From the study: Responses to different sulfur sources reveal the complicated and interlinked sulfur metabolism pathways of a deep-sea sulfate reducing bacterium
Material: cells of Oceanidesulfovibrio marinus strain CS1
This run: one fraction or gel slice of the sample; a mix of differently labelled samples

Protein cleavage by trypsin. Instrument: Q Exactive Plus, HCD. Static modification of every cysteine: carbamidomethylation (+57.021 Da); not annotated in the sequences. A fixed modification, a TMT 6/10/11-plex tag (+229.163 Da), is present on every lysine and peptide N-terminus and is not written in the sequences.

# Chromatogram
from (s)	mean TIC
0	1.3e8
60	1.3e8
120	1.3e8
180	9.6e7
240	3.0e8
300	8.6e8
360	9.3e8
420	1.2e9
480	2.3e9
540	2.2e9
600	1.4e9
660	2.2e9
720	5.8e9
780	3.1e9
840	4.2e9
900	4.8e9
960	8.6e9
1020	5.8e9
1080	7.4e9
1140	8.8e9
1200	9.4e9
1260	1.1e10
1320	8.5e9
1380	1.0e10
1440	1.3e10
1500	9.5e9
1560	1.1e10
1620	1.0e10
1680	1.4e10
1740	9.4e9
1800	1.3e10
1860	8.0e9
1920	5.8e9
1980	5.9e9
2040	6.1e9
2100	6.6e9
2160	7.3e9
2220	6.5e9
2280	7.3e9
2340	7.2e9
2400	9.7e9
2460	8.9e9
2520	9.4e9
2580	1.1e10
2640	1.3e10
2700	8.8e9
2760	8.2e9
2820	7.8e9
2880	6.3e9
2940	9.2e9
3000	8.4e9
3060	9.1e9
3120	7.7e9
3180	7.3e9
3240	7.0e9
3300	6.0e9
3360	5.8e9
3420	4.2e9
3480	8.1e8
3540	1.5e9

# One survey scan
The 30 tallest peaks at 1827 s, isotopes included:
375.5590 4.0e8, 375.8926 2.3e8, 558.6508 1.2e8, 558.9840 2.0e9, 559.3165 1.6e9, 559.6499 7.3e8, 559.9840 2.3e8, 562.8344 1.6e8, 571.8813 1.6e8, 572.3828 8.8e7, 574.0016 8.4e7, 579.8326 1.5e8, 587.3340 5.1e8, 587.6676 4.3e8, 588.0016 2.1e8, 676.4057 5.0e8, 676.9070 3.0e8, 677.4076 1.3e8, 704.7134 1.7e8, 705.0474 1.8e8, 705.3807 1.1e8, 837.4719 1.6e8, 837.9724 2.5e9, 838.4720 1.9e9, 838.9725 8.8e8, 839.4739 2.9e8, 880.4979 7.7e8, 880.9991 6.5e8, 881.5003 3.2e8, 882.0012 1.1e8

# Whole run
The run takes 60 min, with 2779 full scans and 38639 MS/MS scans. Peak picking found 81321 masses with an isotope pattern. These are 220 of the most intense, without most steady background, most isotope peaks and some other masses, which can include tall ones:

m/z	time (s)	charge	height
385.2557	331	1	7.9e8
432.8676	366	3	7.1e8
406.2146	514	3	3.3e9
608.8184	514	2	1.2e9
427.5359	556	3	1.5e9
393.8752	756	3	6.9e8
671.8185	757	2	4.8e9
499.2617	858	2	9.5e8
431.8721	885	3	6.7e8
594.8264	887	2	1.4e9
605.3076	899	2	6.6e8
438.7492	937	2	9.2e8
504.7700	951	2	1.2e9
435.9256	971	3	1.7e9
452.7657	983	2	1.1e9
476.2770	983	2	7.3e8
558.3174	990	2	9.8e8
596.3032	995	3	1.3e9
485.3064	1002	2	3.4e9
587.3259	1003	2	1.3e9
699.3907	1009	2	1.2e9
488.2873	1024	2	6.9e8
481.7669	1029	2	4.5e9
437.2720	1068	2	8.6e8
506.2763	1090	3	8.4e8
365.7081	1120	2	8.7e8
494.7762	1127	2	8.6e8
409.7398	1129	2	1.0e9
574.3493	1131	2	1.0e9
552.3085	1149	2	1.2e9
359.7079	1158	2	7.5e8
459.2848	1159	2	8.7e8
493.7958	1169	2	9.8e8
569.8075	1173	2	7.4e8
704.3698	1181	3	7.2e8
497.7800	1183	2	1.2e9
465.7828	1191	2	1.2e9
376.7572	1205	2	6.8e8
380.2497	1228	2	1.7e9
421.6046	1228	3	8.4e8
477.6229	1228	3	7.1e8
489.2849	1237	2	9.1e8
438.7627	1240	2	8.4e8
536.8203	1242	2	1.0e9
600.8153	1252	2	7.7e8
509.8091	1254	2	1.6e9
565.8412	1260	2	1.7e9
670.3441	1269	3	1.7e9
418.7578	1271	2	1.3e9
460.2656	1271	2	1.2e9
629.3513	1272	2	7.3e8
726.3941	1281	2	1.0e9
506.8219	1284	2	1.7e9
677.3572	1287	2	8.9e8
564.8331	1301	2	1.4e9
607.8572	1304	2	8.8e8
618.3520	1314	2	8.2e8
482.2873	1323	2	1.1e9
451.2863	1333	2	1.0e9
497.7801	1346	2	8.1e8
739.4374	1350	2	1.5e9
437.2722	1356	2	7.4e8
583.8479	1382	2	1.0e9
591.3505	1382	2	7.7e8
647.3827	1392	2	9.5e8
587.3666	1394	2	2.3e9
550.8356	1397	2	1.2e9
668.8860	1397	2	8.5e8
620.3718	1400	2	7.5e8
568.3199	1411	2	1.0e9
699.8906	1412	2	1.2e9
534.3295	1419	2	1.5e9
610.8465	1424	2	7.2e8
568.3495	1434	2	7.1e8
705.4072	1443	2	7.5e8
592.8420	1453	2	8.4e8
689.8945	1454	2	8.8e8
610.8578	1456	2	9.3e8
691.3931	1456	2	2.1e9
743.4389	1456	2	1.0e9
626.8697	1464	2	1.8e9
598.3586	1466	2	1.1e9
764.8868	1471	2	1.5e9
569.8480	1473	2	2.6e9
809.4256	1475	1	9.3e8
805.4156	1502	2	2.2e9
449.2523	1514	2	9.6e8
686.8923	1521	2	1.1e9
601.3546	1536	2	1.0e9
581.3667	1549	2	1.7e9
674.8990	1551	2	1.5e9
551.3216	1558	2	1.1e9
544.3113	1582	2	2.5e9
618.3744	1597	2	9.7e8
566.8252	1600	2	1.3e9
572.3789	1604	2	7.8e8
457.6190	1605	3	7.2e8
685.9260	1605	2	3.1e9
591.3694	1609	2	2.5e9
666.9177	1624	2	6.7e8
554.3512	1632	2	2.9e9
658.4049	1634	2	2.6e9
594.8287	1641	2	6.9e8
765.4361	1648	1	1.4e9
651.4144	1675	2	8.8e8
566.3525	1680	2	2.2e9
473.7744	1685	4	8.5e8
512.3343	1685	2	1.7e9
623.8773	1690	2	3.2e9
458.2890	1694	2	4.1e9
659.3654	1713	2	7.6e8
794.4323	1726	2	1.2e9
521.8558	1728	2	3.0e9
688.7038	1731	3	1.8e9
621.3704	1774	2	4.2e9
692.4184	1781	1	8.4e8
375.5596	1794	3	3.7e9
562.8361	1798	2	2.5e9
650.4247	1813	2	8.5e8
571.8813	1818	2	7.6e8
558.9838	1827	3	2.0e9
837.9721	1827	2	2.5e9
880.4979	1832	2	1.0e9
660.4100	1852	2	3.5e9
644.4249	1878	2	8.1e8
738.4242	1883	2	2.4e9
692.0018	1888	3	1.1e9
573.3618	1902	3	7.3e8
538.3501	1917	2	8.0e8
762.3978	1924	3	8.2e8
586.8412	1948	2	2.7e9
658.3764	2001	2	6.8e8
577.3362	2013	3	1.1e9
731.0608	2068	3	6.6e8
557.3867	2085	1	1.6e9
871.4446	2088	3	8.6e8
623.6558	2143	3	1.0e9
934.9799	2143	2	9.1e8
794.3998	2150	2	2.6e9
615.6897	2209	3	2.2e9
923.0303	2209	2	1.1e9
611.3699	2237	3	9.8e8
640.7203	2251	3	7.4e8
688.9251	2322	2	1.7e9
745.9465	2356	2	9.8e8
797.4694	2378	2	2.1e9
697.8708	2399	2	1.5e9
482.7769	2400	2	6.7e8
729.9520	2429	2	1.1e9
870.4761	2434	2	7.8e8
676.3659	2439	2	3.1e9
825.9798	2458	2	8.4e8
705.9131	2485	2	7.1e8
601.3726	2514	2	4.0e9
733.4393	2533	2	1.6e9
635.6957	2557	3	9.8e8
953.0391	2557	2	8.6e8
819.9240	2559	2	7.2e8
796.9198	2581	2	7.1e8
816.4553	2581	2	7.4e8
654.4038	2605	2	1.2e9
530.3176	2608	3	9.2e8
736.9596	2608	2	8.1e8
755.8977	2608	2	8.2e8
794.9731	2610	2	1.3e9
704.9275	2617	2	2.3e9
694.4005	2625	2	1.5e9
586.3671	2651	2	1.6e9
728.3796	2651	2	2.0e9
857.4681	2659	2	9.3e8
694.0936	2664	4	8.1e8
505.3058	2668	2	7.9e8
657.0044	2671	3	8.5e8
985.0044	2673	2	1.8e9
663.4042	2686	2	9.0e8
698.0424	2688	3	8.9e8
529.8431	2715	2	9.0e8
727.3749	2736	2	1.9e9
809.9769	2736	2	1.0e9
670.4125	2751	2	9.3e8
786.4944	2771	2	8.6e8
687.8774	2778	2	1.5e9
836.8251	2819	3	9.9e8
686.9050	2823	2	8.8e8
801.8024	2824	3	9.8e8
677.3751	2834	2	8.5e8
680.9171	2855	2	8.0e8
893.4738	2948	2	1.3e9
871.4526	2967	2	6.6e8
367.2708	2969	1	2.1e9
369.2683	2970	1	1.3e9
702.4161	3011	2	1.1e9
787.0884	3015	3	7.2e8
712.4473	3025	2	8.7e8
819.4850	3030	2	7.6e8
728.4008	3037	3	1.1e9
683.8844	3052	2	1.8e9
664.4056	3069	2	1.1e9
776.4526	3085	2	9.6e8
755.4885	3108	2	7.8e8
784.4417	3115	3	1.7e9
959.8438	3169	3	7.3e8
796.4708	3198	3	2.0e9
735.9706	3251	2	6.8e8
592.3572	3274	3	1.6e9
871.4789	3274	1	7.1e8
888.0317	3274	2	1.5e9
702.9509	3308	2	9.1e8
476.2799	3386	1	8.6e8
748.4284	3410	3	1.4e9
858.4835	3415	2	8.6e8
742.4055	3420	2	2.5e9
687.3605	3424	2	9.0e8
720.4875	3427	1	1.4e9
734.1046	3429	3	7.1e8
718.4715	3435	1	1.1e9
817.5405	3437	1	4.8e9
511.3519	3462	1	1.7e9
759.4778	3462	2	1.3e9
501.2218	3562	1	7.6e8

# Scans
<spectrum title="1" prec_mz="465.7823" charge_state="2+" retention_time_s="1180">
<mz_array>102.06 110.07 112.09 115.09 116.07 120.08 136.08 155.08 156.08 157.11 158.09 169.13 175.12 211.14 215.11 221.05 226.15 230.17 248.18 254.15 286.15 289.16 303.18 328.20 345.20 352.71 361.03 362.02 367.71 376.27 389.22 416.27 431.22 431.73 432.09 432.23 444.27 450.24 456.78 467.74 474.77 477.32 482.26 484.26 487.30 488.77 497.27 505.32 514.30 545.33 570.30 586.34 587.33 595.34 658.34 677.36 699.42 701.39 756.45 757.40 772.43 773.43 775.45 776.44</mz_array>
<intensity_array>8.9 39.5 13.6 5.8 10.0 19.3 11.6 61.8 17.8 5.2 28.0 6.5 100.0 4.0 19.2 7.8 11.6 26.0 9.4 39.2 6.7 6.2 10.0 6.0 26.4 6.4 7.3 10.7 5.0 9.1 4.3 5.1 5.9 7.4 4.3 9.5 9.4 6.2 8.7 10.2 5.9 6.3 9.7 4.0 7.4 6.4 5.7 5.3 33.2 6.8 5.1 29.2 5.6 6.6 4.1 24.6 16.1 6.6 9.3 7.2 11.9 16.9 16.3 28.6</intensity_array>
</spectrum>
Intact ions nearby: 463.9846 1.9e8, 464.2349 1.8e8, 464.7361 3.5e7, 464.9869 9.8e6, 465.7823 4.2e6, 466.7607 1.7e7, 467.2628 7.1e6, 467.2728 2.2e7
Candidate sequences:
* DVAALGR - almost certain
Identified fragments: {"y1+": 175.12, "y4+": 416.27, "y5+": 487.30, "b1+": 345.20, "b2+": 444.27, "b4+": 586.34, "b5+": 699.42, "b6+": 756.45, "y1-H2O+": 157.11, "y1-NH3+": 158.09, "y2-NH3+": 215.11, "y3-NH3+": 328.20, "p-H2O++": 456.78, "imm R-NH3": 112.09, "intact tag": 230.17}

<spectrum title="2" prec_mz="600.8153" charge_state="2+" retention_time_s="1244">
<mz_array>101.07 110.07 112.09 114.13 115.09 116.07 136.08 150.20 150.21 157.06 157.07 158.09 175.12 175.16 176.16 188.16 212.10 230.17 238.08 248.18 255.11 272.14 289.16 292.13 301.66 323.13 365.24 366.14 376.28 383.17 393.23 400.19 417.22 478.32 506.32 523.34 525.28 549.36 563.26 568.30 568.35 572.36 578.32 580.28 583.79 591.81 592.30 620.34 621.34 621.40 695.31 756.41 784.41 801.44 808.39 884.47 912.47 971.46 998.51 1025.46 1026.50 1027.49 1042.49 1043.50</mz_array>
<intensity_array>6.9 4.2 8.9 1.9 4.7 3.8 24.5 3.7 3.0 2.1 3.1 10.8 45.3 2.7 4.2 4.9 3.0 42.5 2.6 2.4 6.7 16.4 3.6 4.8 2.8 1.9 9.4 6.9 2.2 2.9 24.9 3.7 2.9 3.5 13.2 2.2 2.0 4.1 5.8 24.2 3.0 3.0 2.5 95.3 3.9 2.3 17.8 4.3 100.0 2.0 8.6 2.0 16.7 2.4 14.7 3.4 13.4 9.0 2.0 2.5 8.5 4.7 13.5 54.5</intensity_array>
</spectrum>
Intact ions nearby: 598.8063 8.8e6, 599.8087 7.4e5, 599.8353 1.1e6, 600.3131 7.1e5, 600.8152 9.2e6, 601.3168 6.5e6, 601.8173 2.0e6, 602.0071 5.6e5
Candidate sequences:
* YLDYQNR - almost certain
Identified fragments: {"y1+": 175.12, "y2+": 289.16, "y3+": 417.22, "y4+": 580.28, "y5+": 695.31, "y6+": 808.39, "b1+": 393.23, "b2+": 506.32, "b3+": 621.34, "b4+": 784.41, "b5+": 912.47, "b6+": 1026.50, "y1-NH3+": 158.09, "y2-NH3+": 272.14, "y3-NH3+": 400.19, "y4-NH3+": 563.26, "a1+": 365.24, "a2+": 478.32, "a4+": 756.41, "a5+": 884.47, "a6+": 998.51, "p-H2O++": 591.81, "p-NH3++": 592.30, "int. YQ": 292.13, "imm Q": 101.07, "imm R-NH3": 112.09, "imm Y": 136.08, "intact tag": 230.17}

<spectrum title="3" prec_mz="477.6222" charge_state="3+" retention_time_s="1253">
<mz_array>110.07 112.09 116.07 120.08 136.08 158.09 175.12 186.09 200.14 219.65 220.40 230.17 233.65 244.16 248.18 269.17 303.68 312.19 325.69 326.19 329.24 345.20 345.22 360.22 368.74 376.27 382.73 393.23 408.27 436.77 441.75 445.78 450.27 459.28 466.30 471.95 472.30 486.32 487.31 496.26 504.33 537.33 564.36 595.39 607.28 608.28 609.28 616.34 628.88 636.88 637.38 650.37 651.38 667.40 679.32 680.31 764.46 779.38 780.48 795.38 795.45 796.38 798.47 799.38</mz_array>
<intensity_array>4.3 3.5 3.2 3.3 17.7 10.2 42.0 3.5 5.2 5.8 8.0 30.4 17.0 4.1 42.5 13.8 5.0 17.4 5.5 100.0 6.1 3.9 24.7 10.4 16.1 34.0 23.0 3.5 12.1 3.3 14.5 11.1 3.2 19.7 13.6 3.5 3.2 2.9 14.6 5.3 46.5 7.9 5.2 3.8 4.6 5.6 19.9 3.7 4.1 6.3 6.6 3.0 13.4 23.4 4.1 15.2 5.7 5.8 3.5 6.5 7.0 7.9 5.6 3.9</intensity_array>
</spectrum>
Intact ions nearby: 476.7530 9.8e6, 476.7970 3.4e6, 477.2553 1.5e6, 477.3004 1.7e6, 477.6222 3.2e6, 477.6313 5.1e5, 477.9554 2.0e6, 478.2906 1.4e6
Candidate sequences:
* VHANLYQK - almost certain
Identified fragments: {"y1+": 376.27, "y2+": 504.33, "y3+": 667.40, "y4+": 780.48, "b1+": 329.24, "b2+": 466.30, "b2++": 233.65, "b3+": 537.33, "b3++": 269.17, "b4+": 651.38, "b4++": 326.19, "b5+": 764.46, "b5++": 382.73, "y2-H2O+": 486.32, "y2-NH3+": 487.31, "y2-NH3++": 244.16, "y3-NH3+": 650.37, "y3-NH3++": 325.69, "p-NH3+++": 471.95, "int. AN-CO": 158.09, "int. AN": 186.09, "imm H": 110.07, "imm Y": 136.08, "intact tag": 230.17}

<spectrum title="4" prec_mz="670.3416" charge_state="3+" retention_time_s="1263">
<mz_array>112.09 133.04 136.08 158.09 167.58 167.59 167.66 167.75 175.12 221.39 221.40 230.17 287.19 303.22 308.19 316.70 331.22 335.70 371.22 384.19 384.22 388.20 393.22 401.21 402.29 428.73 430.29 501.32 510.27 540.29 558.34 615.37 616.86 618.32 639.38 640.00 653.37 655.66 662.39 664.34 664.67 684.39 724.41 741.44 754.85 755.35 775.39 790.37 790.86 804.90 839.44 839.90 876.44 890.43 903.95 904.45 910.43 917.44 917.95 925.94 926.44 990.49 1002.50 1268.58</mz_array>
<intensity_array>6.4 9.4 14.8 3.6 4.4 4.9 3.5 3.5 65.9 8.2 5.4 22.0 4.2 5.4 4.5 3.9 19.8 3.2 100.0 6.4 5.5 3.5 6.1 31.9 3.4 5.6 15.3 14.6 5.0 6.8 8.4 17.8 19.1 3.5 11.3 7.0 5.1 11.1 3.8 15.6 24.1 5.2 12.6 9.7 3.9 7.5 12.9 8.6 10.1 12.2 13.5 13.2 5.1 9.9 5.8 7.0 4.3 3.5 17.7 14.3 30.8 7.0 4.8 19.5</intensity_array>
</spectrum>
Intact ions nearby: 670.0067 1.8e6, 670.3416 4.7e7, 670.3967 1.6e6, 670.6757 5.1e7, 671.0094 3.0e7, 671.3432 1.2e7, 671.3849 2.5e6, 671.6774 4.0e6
Candidate sequences:
* TVAGGCTNYDALRPER - almost certain
Identified fragments: {"y1+": 175.12, "y3+": 401.21, "y5++": 335.70, "y6+": 741.44, "y6++": 371.22, "y7++": 428.73, "y8++": 510.27, "y13++": 754.85, "y14++": 790.37, "y15++": 839.90, "b1+": 331.22, "b2+": 430.29, "b3+": 501.32, "b4+": 558.34, "b5+": 615.37, "b6+": 775.39, "b7+": 876.44, "b8+": 990.49, "b10+": 1268.58, "b13++": 804.90, "b15++": 917.95, "y1-NH3+": 158.09, "y3-NH3+": 384.19, "y4-NH3+": 540.29, "y5-NH3+": 653.37, "y6-NH3+": 724.41, "y7-NH3+": 839.44, "y8-NH3+": 1002.50, "a1+": 303.22, "a2+": 402.29, "p-H2O+++": 664.34, "p-NH3+++": 664.67, "imm R-NH3": 112.09, "imm C(cam)": 133.04, "imm Y": 136.08, "intact tag": 230.17, "y14++ 13C": 790.86}

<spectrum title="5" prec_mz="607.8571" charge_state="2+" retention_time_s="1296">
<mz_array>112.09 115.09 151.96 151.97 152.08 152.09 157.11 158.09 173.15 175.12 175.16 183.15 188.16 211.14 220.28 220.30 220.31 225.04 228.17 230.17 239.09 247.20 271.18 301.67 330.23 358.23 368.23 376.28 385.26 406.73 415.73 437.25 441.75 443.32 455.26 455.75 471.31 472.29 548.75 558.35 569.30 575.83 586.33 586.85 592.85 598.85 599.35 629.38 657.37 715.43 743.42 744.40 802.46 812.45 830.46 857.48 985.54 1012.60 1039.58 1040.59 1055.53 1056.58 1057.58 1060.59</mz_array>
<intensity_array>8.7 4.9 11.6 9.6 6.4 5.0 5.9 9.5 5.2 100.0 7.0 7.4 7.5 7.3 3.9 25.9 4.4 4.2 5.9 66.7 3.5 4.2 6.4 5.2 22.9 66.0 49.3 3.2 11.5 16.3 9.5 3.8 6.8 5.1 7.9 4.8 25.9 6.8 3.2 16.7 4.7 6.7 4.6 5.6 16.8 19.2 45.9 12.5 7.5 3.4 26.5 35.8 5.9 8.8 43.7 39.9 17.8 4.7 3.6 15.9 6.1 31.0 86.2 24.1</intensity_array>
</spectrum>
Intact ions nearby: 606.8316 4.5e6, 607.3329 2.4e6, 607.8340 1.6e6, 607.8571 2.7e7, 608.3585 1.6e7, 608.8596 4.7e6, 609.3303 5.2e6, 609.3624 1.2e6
Candidate sequences:
* QLSANSPLR - almost certain
Identified fragments: {"y1+": 175.12, "y3+": 385.26, "y4+": 472.29, "y5+": 586.33, "y6+": 657.37, "y7+": 744.40, "y8+": 857.48, "b1+": 358.23, "b2+": 471.31, "b3+": 558.35, "b4+": 629.38, "b5+": 743.42, "b6+": 830.46, "b8+": 1040.59, "y1-H2O+": 157.11, "y1-NH3+": 158.09, "y2-NH3+": 271.18, "y3-NH3+": 368.23, "y4-NH3+": 455.26, "y5-NH3+": 569.30, "b6-H2O+": 812.45, "a1+": 330.23, "a2+": 443.32, "a5+": 715.43, "a6+": 802.46, "a8+": 1012.60, "p-H2O++": 598.85, "p-NH3++": 599.35, "int. PL-CO": 183.15, "int. PL": 211.14, "imm R-NH3": 112.09, "intact tag": 230.17}

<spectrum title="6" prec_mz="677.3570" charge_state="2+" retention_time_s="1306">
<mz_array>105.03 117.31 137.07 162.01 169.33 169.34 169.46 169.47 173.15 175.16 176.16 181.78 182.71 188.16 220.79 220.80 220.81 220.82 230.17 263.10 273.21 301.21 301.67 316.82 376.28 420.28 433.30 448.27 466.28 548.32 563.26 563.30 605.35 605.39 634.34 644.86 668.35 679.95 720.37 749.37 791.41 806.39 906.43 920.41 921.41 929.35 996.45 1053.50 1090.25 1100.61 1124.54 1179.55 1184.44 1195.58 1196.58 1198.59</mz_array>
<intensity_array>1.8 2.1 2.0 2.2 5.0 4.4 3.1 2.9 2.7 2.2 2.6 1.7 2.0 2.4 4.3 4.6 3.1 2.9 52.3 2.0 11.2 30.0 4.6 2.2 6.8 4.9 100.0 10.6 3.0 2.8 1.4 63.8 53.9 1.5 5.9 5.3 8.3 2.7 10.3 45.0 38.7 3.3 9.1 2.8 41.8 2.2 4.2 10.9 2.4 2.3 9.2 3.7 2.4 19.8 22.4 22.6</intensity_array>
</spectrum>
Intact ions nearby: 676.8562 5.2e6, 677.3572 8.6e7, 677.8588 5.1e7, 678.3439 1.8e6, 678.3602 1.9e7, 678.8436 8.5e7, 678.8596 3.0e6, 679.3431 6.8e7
Candidate sequences:
* AFDAN[+0.9840]GDGK - almost certain
Identified fragments: {"y1+": 376.28, "y2+": 433.30, "y3+": 548.32, "y4+": 605.35, "y5+": 720.37, "y6+": 791.41, "y7+": 906.43, "y8+": 1053.50, "b1+": 301.21, "b2+": 448.27, "b3+": 563.30, "b4+": 634.34, "b5+": 749.37, "b6+": 806.39, "b7+": 921.41, "a1+": 273.21, "a2+": 420.28, "p-H2O++": 668.35, "int. FD": 263.10, "intact tag": 230.17}

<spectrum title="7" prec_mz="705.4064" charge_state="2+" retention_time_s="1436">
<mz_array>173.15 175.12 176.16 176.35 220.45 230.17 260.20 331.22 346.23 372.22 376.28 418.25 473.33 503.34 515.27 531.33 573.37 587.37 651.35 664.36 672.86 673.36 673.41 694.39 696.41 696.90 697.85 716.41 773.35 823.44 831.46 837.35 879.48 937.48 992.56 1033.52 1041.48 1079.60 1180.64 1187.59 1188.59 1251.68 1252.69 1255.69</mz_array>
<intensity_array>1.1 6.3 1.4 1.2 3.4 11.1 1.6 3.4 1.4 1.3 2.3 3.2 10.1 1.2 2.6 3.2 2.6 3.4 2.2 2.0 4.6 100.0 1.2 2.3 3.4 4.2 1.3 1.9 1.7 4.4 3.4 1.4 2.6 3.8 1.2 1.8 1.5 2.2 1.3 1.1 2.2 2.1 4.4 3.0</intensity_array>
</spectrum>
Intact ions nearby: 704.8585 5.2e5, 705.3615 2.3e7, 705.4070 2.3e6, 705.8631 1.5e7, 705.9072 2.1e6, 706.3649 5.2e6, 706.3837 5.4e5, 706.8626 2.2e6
Candidate sequences:
* TSLYENPK - almost certain
Identified fragments: {"y1+": 376.28, "y2+": 473.33, "y3+": 587.37, "y4+": 716.41, "y5+": 879.48, "y6+": 992.56, "y7+": 1079.60, "b1+": 331.22, "b2+": 418.25, "b3+": 531.33, "b4+": 694.39, "b5+": 823.44, "b6+": 937.48, "a3+": 503.34, "p-H2O++": 696.41, "intact tag": 230.17}

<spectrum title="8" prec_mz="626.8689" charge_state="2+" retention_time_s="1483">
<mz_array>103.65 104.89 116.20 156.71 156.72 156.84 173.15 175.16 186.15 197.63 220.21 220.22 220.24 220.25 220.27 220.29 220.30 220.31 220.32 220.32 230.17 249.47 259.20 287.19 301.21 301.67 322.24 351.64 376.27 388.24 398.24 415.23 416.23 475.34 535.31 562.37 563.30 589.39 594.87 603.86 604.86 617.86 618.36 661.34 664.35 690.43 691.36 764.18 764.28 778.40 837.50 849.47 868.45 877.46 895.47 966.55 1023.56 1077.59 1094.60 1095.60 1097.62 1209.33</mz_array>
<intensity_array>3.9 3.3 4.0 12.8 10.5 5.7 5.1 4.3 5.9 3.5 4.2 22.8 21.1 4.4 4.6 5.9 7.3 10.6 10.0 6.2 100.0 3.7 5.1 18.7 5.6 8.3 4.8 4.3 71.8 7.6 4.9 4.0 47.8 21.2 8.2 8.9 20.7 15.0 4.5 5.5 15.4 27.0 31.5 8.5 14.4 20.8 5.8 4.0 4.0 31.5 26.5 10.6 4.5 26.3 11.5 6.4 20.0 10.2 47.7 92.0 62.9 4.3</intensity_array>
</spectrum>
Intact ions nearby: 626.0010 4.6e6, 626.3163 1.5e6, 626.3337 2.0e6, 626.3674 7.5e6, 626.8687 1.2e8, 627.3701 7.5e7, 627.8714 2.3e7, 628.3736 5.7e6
Candidate sequences:
* GEFTNVK - almost certain
Identified fragments: {"y1+": 376.27, "y2+": 475.34, "y3+": 589.39, "y4+": 690.43, "y5+": 837.50, "y6+": 966.55, "b1+": 287.19, "b2+": 416.23, "b3+": 563.30, "b4+": 664.35, "b5+": 778.40, "b6+": 877.46, "a1+": 259.20, "a2+": 388.24, "a3+": 535.31, "a6+": 849.47, "p-H2O++": 617.86, "p-NH3++": 618.36, "intact tag": 230.17}

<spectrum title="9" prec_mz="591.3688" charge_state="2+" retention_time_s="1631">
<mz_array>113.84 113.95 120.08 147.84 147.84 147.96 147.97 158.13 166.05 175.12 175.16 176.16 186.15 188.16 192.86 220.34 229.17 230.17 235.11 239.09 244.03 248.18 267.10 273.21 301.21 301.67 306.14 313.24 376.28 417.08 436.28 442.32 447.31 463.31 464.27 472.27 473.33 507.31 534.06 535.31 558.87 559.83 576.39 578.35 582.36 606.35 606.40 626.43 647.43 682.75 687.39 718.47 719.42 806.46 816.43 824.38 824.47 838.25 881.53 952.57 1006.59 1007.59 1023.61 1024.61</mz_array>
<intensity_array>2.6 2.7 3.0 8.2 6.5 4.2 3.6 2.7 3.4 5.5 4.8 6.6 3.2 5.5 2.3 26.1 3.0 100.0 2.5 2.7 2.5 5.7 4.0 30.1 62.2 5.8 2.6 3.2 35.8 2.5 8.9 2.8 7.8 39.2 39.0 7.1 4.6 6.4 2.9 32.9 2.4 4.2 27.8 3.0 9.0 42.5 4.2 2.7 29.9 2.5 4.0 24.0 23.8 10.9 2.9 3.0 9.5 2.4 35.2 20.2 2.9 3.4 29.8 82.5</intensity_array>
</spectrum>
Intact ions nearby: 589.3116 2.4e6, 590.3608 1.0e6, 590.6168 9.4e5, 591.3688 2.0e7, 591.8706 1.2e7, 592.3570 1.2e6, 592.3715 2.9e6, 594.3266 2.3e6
Candidate sequences:
* AYAALSK - almost certain
Identified fragments: {"y1+": 376.28, "y2+": 463.31, "y3+": 576.39, "y4+": 647.43, "y5+": 718.47, "y6+": 881.53, "b1+": 301.21, "b2+": 464.27, "b3+": 535.31, "b4+": 606.35, "b5+": 719.42, "b6+": 806.46, "a1+": 273.21, "a2+": 436.28, "a3+": 507.31, "a4+": 578.35, "p-H2O++": 582.36, "int. YA": 235.11, "int. YAA": 306.14, "intact tag": 230.17}

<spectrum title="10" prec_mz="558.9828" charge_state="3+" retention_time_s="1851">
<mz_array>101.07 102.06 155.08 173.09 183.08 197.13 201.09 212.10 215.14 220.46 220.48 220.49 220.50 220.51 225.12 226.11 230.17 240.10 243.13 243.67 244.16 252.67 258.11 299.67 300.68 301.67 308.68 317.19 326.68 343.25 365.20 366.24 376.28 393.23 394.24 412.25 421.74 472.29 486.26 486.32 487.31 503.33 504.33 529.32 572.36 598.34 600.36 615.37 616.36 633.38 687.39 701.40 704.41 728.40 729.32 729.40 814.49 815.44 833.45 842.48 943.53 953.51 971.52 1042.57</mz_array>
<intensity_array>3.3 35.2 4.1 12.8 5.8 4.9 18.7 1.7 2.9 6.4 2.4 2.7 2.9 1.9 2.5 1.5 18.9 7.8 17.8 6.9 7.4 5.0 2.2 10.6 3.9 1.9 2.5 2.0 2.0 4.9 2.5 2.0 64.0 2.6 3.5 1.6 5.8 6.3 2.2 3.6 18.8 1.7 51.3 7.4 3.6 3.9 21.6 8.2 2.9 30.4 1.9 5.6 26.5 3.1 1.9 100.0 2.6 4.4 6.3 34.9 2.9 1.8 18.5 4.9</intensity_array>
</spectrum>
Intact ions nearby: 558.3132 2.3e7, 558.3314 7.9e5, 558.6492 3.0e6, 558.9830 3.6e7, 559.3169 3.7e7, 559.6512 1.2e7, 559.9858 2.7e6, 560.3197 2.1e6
Candidate sequences:
* LEGAELEAEQK - almost certain
Identified fragments: {"y1+": 376.28, "y2+": 504.33, "y2++": 252.67, "y3+": 633.38, "y3++": 317.19, "y4+": 704.41, "y5+": 833.45, "b1+": 343.25, "b2+": 472.29, "b3+": 529.32, "b4+": 600.36, "b5+": 729.40, "b6+": 842.48, "b7+": 971.52, "b8+": 1042.57, "y2-H2O+": 486.32, "y2-NH3+": 487.31, "y2-NH3++": 244.16, "y3-H2O+": 615.37, "y3-NH3++": 308.68, "y4-NH3+": 687.39, "y5-H2O+": 815.44, "b7-H2O+": 953.51, "a4+": 572.36, "a5+": 701.40, "a6+": 814.49, "a7+": 943.53, "int. AE-CO": 173.09, "int. AE-H2O": 183.08, "int. AE": 201.09, "int. EL-CO": 215.14, "int. EL-H2O": 225.12, "int. EQ-H2O": 240.10, "int. EL": 243.13, "int. EQ": 258.11, "imm Q": 101.07, "imm E": 102.06, "intact tag": 230.17}

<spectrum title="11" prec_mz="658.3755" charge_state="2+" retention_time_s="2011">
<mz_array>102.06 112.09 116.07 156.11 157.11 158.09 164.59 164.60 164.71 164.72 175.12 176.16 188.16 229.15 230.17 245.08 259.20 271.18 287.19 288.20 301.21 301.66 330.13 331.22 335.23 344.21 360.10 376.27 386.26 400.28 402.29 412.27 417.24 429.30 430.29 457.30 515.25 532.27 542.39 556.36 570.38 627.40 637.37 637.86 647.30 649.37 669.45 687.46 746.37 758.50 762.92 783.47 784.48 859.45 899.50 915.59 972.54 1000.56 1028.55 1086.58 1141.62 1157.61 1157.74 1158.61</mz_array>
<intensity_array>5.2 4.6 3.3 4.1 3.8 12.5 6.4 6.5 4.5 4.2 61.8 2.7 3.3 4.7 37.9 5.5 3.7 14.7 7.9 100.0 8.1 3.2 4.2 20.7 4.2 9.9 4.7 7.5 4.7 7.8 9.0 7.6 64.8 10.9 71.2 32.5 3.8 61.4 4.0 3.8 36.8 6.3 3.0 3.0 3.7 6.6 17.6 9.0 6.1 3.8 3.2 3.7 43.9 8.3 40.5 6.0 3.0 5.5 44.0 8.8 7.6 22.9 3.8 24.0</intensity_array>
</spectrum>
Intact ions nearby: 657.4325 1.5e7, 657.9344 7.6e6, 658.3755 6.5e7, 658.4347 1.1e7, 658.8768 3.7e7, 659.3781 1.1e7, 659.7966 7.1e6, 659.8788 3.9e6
Candidate sequences:
* GGIIVDDELR - almost certain
Identified fragments: {"y1+": 175.12, "y2+": 288.20, "y3+": 417.24, "y4+": 532.27, "y5+": 647.30, "y6+": 746.37, "y7+": 859.45, "y8+": 972.54, "b1+": 287.19, "b2+": 344.21, "b3+": 457.30, "b4+": 570.38, "b5+": 669.45, "b6+": 784.48, "b7+": 899.50, "b8+": 1028.55, "b9+": 1141.62, "y1-H2O+": 157.11, "y1-NH3+": 158.09, "y2-NH3+": 271.18, "y4-NH3+": 515.25, "a1+": 259.20, "a3+": 429.30, "a4+": 542.39, "a8+": 1000.56, "p-H2O++": 649.37, "int. DE": 245.08, "int. VDD": 330.13, "int. DDE": 360.10, "imm E": 102.06, "imm R-NH3": 112.09, "intact tag": 230.17}
Probably mixed in: AVGVAPTLK (2+, m/z 657.43): y1+ 376.27, b2+ 400.28, b4+ 556.36, b5+ 627.40, y4+ 687.46, y5+ 758.50

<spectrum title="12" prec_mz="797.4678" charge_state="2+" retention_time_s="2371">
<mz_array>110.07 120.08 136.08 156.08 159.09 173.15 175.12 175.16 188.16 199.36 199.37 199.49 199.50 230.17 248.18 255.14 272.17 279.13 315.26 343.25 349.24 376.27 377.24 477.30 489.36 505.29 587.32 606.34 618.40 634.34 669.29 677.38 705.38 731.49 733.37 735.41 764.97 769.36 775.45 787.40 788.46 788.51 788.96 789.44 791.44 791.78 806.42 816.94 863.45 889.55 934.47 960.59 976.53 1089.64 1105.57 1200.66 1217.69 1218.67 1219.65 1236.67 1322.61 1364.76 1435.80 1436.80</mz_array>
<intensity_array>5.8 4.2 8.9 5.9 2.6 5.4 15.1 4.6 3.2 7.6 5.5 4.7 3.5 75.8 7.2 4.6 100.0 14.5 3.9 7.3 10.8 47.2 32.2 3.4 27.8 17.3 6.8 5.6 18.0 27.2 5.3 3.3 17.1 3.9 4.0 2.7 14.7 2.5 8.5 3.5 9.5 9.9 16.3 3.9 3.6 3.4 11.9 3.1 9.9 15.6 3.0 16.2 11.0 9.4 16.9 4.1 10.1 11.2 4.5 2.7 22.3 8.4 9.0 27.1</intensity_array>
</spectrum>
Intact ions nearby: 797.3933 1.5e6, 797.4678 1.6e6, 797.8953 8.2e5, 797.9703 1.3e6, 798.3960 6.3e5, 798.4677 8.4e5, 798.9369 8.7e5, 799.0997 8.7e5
Candidate sequences:
* FQEATGIELK - almost certain
Identified fragments: {"y1+": 376.27, "y2+": 489.36, "y3+": 618.40, "y4+": 731.49, "y6+": 889.55, "y7+": 960.59, "y8+": 1089.64, "y9+": 1217.69, "b1+": 377.24, "b2+": 505.29, "b3+": 634.34, "b4+": 705.38, "b5+": 806.42, "b6+": 863.45, "b7+": 976.53, "b8+": 1105.57, "a1+": 349.24, "a2+": 477.30, "a3+": 606.34, "a4+": 677.38, "p-H2O++": 788.46, "p-NH3++": 788.96, "imm F": 120.08, "intact tag": 230.17}

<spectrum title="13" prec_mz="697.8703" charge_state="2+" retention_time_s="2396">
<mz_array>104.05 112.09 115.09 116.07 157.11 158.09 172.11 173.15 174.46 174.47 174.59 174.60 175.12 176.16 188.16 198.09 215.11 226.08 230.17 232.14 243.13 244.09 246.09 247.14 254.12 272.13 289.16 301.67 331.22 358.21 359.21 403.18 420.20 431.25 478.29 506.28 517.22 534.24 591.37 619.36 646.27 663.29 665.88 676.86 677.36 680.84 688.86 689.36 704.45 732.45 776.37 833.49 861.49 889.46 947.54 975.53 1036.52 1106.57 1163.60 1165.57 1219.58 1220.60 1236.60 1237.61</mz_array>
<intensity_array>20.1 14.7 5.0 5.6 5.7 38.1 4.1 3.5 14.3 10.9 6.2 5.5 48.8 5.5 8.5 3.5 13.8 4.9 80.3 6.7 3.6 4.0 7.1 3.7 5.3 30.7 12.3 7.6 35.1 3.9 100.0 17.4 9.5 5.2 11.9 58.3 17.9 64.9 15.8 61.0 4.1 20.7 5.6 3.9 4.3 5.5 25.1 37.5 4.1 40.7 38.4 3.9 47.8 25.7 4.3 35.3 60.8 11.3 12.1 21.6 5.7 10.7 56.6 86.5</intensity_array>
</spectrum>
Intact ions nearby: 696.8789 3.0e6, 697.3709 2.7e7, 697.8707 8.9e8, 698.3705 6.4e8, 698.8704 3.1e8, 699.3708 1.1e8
Candidate sequences:
* EFILENMGGR - almost certain
Identified fragments: {"y1+": 175.12, "y2+": 232.14, "y3+": 289.16, "y4+": 420.20, "y5+": 534.24, "y6+": 663.29, "y7+": 776.37, "y8+": 889.46, "y9+": 1036.52, "b1+": 359.21, "b2+": 506.28, "b3+": 619.36, "b4+": 732.45, "b5+": 861.49, "b6+": 975.53, "b7+": 1106.57, "b8+": 1163.60, "y1-H2O+": 157.11, "y1-NH3+": 158.09, "y2-NH3+": 215.11, "y3-NH3+": 272.13, "y4-NH3+": 403.18, "y5-NH3+": 517.22, "y6-NH3+": 646.27, "a1+": 331.22, "a2+": 478.29, "a3+": 591.37, "a4+": 704.45, "a5+": 833.49, "a6+": 947.54, "p-H2O++": 688.86, "p-NH3++": 689.36, "int. EN-H2O": 226.08, "int. LE": 243.13, "int. EN": 244.09, "int. NM": 246.09, "imm M": 104.05, "imm R-NH3": 112.09, "intact tag": 230.17}

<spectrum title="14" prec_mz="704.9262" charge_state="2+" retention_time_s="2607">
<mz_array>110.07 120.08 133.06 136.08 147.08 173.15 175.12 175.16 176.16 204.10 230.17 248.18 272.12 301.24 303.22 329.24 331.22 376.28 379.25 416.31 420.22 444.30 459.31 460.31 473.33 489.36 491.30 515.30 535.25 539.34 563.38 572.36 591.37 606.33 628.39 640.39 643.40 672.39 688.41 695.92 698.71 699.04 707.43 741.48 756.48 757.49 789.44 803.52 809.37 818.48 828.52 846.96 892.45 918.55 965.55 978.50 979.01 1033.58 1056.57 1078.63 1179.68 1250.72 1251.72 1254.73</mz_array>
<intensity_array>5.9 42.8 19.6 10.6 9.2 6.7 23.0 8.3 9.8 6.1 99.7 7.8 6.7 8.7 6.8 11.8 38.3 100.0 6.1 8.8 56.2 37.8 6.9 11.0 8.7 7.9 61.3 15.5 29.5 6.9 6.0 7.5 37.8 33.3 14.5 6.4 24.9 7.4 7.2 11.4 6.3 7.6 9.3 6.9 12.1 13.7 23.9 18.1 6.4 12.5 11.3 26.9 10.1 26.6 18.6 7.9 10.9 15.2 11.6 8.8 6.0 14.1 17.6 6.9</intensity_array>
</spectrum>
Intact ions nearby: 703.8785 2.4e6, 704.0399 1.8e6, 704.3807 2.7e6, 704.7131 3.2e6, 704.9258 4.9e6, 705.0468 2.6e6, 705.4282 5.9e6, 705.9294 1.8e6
Candidate sequences:
* TIFIVDDK - almost certain
Identified fragments: {"y1+": 376.28, "y2+": 491.30, "y3+": 606.33, "y5+": 818.48, "y6+": 965.55, "y7+": 1078.63, "b1+": 331.22, "b2+": 444.30, "b3+": 591.37, "b5+": 803.52, "b6+": 918.55, "b7+": 1033.58, "a1+": 303.22, "a2+": 416.31, "a3+": 563.38, "p-H2O++": 695.92, "imm F": 120.08, "intact tag": 230.17}

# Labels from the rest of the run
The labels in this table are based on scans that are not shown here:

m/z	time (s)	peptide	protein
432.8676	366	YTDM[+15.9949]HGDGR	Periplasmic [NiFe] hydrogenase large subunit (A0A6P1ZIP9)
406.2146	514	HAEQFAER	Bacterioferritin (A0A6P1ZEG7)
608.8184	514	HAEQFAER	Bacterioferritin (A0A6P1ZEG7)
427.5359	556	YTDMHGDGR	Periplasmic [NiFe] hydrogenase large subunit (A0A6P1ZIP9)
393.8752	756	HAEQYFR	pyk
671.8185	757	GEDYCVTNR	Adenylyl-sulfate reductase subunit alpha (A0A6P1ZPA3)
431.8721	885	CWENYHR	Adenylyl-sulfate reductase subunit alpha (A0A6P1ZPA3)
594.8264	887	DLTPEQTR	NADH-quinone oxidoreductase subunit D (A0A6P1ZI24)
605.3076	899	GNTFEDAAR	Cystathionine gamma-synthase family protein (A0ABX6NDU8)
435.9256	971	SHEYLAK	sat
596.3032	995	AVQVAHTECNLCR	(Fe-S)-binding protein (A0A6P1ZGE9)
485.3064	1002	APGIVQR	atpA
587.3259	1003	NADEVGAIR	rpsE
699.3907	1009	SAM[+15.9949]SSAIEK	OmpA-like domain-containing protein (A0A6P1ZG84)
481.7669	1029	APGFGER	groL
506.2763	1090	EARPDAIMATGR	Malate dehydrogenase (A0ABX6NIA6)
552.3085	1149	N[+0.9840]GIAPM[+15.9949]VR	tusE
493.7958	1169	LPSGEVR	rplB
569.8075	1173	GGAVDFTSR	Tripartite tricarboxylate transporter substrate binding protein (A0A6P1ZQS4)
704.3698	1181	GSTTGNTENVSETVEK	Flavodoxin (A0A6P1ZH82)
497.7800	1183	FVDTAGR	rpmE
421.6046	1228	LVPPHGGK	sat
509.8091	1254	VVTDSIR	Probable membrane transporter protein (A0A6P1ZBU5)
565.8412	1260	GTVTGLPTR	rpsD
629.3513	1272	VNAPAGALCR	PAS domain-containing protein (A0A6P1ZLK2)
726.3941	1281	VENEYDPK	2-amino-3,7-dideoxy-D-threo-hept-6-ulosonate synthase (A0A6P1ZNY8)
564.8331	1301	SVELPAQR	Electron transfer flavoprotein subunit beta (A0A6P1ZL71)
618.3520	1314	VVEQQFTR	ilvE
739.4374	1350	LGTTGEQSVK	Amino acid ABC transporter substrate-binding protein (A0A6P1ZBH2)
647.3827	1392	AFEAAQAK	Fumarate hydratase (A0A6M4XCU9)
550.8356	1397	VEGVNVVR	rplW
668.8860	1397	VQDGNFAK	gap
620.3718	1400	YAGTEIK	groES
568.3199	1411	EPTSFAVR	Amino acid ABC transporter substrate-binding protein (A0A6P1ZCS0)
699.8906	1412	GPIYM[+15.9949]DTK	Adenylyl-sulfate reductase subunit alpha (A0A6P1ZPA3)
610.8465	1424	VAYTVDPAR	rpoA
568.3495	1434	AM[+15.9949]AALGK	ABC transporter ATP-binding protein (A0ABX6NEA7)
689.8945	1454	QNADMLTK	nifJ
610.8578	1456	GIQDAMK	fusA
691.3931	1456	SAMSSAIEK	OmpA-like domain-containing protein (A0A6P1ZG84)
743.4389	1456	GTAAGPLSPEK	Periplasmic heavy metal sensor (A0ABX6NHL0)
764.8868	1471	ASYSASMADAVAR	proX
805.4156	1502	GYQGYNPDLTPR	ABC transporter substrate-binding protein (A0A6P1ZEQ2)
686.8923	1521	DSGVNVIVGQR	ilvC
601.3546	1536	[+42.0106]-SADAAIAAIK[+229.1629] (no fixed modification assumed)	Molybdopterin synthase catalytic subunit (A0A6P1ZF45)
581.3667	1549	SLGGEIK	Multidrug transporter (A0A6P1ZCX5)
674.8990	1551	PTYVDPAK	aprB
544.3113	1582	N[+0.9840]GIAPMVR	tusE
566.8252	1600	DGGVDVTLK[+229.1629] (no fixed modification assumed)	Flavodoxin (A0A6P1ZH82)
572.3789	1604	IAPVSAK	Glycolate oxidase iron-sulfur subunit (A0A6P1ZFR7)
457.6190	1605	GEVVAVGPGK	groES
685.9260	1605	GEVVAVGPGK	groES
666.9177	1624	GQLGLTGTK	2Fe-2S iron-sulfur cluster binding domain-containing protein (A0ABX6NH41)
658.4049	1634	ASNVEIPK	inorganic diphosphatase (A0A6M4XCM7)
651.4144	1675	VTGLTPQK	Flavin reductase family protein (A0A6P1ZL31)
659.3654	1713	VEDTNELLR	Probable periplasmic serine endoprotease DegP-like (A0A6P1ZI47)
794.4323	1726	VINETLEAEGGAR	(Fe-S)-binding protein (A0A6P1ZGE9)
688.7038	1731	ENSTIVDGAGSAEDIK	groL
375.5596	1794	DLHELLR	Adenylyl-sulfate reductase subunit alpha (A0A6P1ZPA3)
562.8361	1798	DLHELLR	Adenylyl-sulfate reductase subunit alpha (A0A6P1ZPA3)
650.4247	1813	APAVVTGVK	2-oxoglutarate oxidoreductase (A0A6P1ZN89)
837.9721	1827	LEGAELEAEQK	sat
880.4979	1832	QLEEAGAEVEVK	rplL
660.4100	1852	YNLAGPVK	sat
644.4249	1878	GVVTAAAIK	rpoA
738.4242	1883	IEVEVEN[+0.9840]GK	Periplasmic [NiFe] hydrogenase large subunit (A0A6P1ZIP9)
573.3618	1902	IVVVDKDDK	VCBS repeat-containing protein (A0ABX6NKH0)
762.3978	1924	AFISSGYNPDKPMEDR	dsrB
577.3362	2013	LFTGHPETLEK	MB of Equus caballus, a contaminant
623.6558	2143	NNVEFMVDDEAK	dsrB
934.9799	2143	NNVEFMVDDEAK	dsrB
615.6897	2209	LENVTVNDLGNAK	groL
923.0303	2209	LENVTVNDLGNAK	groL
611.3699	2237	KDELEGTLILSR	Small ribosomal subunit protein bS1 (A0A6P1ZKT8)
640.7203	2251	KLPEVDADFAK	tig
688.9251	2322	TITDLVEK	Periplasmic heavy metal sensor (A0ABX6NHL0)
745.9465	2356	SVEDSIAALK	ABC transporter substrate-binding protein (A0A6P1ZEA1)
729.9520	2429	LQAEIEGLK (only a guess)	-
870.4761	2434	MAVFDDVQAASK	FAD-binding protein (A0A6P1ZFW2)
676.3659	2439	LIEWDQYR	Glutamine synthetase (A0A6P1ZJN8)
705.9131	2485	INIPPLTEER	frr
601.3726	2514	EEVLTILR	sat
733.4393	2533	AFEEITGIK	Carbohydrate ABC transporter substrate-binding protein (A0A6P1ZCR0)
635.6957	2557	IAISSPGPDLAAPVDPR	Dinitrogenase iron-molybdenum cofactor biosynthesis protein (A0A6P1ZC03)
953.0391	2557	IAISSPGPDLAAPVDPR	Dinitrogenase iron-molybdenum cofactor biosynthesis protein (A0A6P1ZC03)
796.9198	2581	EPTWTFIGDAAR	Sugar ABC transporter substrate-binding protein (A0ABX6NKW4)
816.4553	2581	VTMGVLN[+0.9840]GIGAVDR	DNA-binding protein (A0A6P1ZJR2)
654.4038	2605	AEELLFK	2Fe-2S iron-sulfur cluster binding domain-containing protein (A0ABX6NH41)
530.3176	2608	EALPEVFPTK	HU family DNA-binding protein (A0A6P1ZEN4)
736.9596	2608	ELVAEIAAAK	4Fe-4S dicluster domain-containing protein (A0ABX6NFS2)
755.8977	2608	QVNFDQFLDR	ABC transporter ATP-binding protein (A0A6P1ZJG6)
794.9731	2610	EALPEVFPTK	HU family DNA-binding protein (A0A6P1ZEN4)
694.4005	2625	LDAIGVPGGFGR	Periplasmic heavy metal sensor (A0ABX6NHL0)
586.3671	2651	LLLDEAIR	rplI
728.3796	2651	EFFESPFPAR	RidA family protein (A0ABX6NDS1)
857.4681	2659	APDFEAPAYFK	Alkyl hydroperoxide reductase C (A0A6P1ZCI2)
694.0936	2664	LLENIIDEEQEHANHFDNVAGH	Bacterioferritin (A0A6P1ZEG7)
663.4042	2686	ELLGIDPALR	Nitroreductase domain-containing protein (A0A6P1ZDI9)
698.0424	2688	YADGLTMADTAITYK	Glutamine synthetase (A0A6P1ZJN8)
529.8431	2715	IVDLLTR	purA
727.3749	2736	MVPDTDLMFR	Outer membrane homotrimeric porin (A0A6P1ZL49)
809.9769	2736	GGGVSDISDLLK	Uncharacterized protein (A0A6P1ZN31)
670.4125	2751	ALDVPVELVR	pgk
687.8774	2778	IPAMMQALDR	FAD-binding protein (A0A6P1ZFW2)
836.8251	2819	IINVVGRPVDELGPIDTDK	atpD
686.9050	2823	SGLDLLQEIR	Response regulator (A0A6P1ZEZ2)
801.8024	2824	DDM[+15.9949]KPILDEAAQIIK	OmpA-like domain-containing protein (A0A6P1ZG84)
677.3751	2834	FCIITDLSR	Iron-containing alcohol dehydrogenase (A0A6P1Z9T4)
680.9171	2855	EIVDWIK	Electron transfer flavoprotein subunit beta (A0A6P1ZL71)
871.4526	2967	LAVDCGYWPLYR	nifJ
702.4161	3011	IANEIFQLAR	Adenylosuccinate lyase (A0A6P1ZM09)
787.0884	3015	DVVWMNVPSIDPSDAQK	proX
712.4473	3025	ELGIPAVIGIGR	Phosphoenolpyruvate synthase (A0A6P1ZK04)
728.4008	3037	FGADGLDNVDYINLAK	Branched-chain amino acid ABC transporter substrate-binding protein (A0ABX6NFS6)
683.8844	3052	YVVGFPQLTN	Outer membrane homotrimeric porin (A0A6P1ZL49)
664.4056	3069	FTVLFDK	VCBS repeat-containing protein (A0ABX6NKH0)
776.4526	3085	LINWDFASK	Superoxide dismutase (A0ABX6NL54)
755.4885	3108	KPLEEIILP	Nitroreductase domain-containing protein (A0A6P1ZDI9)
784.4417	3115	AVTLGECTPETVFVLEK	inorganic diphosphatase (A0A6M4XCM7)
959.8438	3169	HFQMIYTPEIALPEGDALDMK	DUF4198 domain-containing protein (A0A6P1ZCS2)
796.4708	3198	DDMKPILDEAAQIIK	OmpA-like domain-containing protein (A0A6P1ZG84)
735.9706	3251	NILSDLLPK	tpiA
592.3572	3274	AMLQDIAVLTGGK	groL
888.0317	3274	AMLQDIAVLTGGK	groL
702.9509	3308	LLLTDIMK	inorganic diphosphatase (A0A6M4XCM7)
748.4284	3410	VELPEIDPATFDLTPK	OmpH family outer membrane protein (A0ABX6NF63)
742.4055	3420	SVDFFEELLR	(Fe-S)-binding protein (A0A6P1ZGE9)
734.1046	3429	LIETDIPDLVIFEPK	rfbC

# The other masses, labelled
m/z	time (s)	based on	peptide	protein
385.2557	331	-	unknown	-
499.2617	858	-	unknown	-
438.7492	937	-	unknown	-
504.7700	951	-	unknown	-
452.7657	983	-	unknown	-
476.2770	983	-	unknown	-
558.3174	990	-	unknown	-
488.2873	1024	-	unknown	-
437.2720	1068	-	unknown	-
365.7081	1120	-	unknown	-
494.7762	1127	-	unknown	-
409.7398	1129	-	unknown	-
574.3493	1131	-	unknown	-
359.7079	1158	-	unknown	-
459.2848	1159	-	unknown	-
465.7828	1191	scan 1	DVAALGR	3-dehydroquinate synthase II family protein (A0ABX6NH31)
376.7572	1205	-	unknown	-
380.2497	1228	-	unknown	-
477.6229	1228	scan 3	VHANLYQK	Rubrerythrin family protein (A0A6P1ZDZ5)
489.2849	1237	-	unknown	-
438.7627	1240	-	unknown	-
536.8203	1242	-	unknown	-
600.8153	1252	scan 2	YLDYQNR	Superoxide dismutase (A0ABX6NL54)
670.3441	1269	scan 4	TVAGGCTNYDALRPER	Periplasmic [NiFe] hydrogenase large subunit (A0A6P1ZIP9)
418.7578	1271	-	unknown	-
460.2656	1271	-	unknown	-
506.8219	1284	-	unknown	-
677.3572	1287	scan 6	AFDAN[+0.9840]GDGK	proX
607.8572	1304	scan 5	QLSANSPLR	C4-dicarboxylate ABC transporter (A0A6P1ZQB6)
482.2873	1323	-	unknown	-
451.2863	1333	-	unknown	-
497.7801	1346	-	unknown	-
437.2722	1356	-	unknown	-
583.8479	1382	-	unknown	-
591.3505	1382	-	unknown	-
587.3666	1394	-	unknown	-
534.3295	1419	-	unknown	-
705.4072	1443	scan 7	TSLYENPK	Sugar ABC transporter substrate-binding protein (A0ABX6NKW4)
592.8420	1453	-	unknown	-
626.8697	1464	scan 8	GEFTNVK	Alkyl hydroperoxide reductase C (A0A6P1ZCI2)
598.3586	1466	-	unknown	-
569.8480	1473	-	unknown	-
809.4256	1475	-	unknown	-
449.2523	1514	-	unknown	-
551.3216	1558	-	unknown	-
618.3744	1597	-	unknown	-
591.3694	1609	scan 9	AYAALSK	Dinitrogenase iron-molybdenum cofactor biosynthesis protein (A0A6P1ZC03)
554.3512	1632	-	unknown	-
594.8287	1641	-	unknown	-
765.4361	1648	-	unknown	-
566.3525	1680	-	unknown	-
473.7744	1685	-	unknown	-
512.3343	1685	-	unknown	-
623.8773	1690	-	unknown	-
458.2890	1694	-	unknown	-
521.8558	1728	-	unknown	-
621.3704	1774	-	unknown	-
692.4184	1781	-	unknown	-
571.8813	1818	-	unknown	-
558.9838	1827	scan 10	LEGAELEAEQK	sat
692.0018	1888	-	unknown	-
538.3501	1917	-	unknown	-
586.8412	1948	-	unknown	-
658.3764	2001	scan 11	GGIIVDDELR	Pyridine nucleotide-disulfide oxidoreductase (A0ABX6NGD9)
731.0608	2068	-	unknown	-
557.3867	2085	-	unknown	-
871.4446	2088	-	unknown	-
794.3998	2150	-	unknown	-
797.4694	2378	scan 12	FQEATGIELK	Tungsten ABC transporter substrate-binding protein (A0A6P1ZKL6)
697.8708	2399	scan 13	EFILENMGGR	ilvC
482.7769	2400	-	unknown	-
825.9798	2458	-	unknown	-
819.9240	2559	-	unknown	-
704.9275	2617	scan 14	TIFIVDDK	Branched-chain amino acid ABC transporter substrate-binding protein (A0A6P1ZNW6)
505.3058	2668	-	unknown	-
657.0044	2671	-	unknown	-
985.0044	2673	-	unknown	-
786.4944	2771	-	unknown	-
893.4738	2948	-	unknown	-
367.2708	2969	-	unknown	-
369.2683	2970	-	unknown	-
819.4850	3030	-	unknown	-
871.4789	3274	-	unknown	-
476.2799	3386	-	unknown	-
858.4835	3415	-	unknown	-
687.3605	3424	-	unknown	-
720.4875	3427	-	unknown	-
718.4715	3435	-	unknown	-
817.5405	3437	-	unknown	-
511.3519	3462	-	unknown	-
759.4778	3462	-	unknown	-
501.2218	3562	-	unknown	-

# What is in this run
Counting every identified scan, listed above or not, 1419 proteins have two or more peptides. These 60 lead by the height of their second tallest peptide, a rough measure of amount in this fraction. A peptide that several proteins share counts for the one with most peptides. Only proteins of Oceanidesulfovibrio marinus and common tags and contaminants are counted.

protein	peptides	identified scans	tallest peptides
Adenylyl-sulfate reductase subunit alpha (DQK91_00230, A0A6P1ZPA3)	41	130	4.8e9 3.7e9 1.2e9
sulfate adenylyltransferase (sat, A0A6P1ZKR7)	30	127	4.0e9 3.5e9 2.5e9
Chaperonin GroEL (groL, A0A6P1ZMB9)	27	135	4.5e9 2.2e9 1.8e9
OmpA-like domain-containing protein (DQK91_12675, A0A6P1ZG84)	14	88	2.1e9 2.0e9 3.2e8
Outer membrane homotrimeric porin (DQK91_00960, A0A6P1ZL49)	17	45	1.9e9 1.8e9 1.9e8
Periplasmic [NiFe] hydrogenase large subunit (DQK91_07035, A0A6P1ZIP9)	34	92	2.4e9 1.7e9 1.5e9
inorganic diphosphatase (DQK91_20870, A0A6M4XCM7)	13	68	2.6e9 1.7e9 9.1e8
Periplasmic heavy metal sensor (E8L03_14765, A0ABX6NHL0)	7	33	1.7e9 1.5e9 1.0e9
(Fe-S)-binding protein (DQK91_09065, A0A6P1ZGE9)	18	32	2.5e9 1.3e9 1.2e9
Ketol-acid reductoisomerase (NADP(+)) (ilvC, A0A6P1ZGI2)	10	38	1.5e9 1.1e9 6.3e8
Dinitrogenase iron-molybdenum cofactor biosynthesis protein (DQK91_17270, A0A6P1ZC03)	7	22	2.5e9 9.8e8 5.7e8
Alkyl hydroperoxide reductase C (DQK91_16965, A0A6P1ZCI2)	7	45	1.8e9 9.3e8 4.9e8
Glycine betaine/L-proline ABC transporter substrate-binding protein ProX (proX, A0A6P1ZF96)	18	93	1.5e9 8.9e8 7.2e8
Glutamine synthetase (DQK91_03950, A0A6P1ZJN8)	17	83	3.1e9 8.9e8 5.0e8
Dissimilatory-type sulfite reductase subunit beta (dsrB, A0A6P1ZKV4)	17	71	1.0e9 8.2e8 2.6e8
Bacterioferritin (DQK91_16975, A0A6P1ZEG7)	9	38	3.3e9 8.1e8 9.2e7
Electron transfer flavoprotein subunit beta (DQK91_00990, A0A6P1ZL71)	4	14	1.4e9 8.0e8 7.8e7
FAD-binding protein (DQK91_10490, A0A6P1ZFW2)	13	54	1.5e9 7.8e8 4.9e7
Nitroreductase domain-containing protein (DQK91_16410, A0A6P1ZDI9)	5	12	9.0e8 7.8e8 6.3e7
Superoxide dismutase (E8L03_16435, A0ABX6NL54)	6	16	9.6e8 7.7e8 1.5e7
Co-chaperonin GroES (groES, A0A6P1ZKX3)	2	17	3.1e9 7.5e8
VCBS repeat-containing protein (E8L03_15220, A0ABX6NKH0)	13	31	1.1e9 7.3e8 7.7e7
Flavodoxin (DQK91_10335, A0A6P1ZH82)	10	30	1.3e9 7.2e8 2.3e8
DNA-directed RNA polymerase subunit alpha (rpoA, A0A6P1ZEJ3)	9	25	8.1e8 7.2e8 4.6e8
Sugar ABC transporter substrate-binding protein (E8L03_11650, A0ABX6NKW4)	7	17	7.5e8 7.1e8 1.1e8
2Fe-2S iron-sulfur cluster binding domain-containing protein (E8L03_11880, A0ABX6NH41)	37	92	1.2e9 6.7e8 6.4e8
Pyruvate:ferredoxin oxidoreductase (nifJ, A0ABX6NC80)	44	98	8.8e8 6.6e8 2.2e8
Carbohydrate ABC transporter substrate-binding protein (DQK91_16830, A0A6P1ZCR0)	16	55	1.6e9 6.6e8 5.4e8
4Fe-4S dicluster domain-containing protein (E8L03_10985, A0ABX6NFS2)	15	31	8.1e8 6.2e8 6.2e8
Amino acid ABC transporter substrate-binding protein (DQK91_17565, A0A6P1ZCS0)	10	51	1.0e9 6.0e8 3.8e8
Glycolate oxidase iron-sulfur subunit (DQK91_10495, A0A6P1ZFR7)	12	24	7.8e8 5.9e8 1.9e8
C4-dicarboxylate ABC transporter (DQK91_02275, A0A6P1ZQB6)	7	15	8.8e8 5.9e8 1.1e8
cytochrome-c3 hydrogenase (DQK91_07030, A0A6P1ZIM3)	10	61	6.4e8 5.6e8 5.9e7
Formate dehydrogenase-N subunit alpha (fdnG, A0ABX6NIA5)	21	53	6.5e8 5.6e8 3.4e8
Adenylosuccinate lyase (DQK91_02565, A0A6P1ZM09)	9	29	1.1e9 5.6e8 1.1e8
ATP synthase subunit alpha (atpA, A0A6P1ZNI9)	20	49	3.4e9 5.5e8 4.9e8
DNA-directed RNA polymerase subunit beta' (rpoC, A0A6P1ZI03)	20	37	6.3e8 5.4e8 3.0e8
4-hydroxy-tetrahydrodipicolinate synthase (dapA, A0A6P1ZDE2)	8	19	6.0e8 5.4e8 5.5e7
RidA family protein (E8L03_07315, A0ABX6NDS1)	5	18	2.0e9 5.2e8 1.8e7
Dissimilatory-type sulfite reductase subunit alpha (dsrA, A0A6P1ZMT0)	19	41	5.1e8 5.1e8 1.2e8
Large ribosomal subunit protein uL2 (rplB, A0A6P1ZCN1)	8	12	9.8e8 5.1e8 3.5e7
pyruvate carboxylase (E8L03_04525, A0ABX6NCB6)	22	42	6.2e8 4.9e8 2.5e8
Adenylosuccinate synthetase (purA, A0ABX6NJT5)	6	17	9.0e8 4.9e8 2.3e8
dTDP-4-dehydrorhamnose 3,5-epimerase (rfbC, A0A6P1ZQ69)	4	12	7.1e8 4.7e8 5.5e6
Elongation factor G (fusA, A0A6P1ZPD8)	16	51	4.8e8 4.3e8 1.0e8
M18 family aminopeptidase (E8L03_10840, A0ABX6NFK7)	9	26	6.2e8 4.1e8 2.4e8
Phosphoenolpyruvate synthase (DQK91_06945, A0A6P1ZK04)	23	46	8.7e8 4.0e8 1.9e8
CoB--CoM heterodisulfide reductase iron-sulfur subunit A family protein (DQK91_00235, A0A6P1ZKR0)	9	27	5.4e8 3.9e8 7.6e7
Tripartite tricarboxylate transporter substrate binding protein (DQK91_02530, A0A6P1ZLY3)	11	25	4.7e8 3.9e8 3.5e8
Small ribosomal subunit protein uS2 (rpsB, A0A6P1ZKW0)	7	25	4.3e8 3.9e8 3.3e8
Transcription elongation factor GreA (greA, A0A6P1ZF52)	3	7	5.1e8 3.9e8 4.2e6
DNA-directed RNA polymerase subunit beta (rpoB, A0ABX6NLD5)	22	55	3.9e8 3.8e8 3.8e8
Bacteriocin (DQK91_03030, A0A6P1ZMJ8)	14	45	4.3e8 3.7e8 3.2e8
Translation initiation factor IF-2 (infB, A0A6P1ZGM7)	10	26	3.9e8 3.7e8 1.5e8
(Fe-S)-binding protein (DQK91_17340, A0A6P1ZEM3)	13	32	3.6e8 3.6e8 3.2e7
Transcription termination/antitermination protein NusA (nusA, A0A6P1ZGN3)	6	10	5.2e8 3.6e8 3.1e8
Cystathionine gamma-synthase family protein (E8L03_07280, A0ABX6NDU8)	4	8	6.6e8 3.6e8 3.5e7
Phosphoglycerate kinase (pgk, A0A6P1ZLI5)	5	11	9.3e8 3.5e8 3.9e7
Alanine--tRNA ligase (alaS, A0ABX6NMT4)	8	24	3.4e8 3.4e8 8.5e7
Glycine betaine ABC transporter substrate-binding protein (E8L03_01720, A0ABX6NBV0)	6	18	5.8e8 3.4e8 8.6e7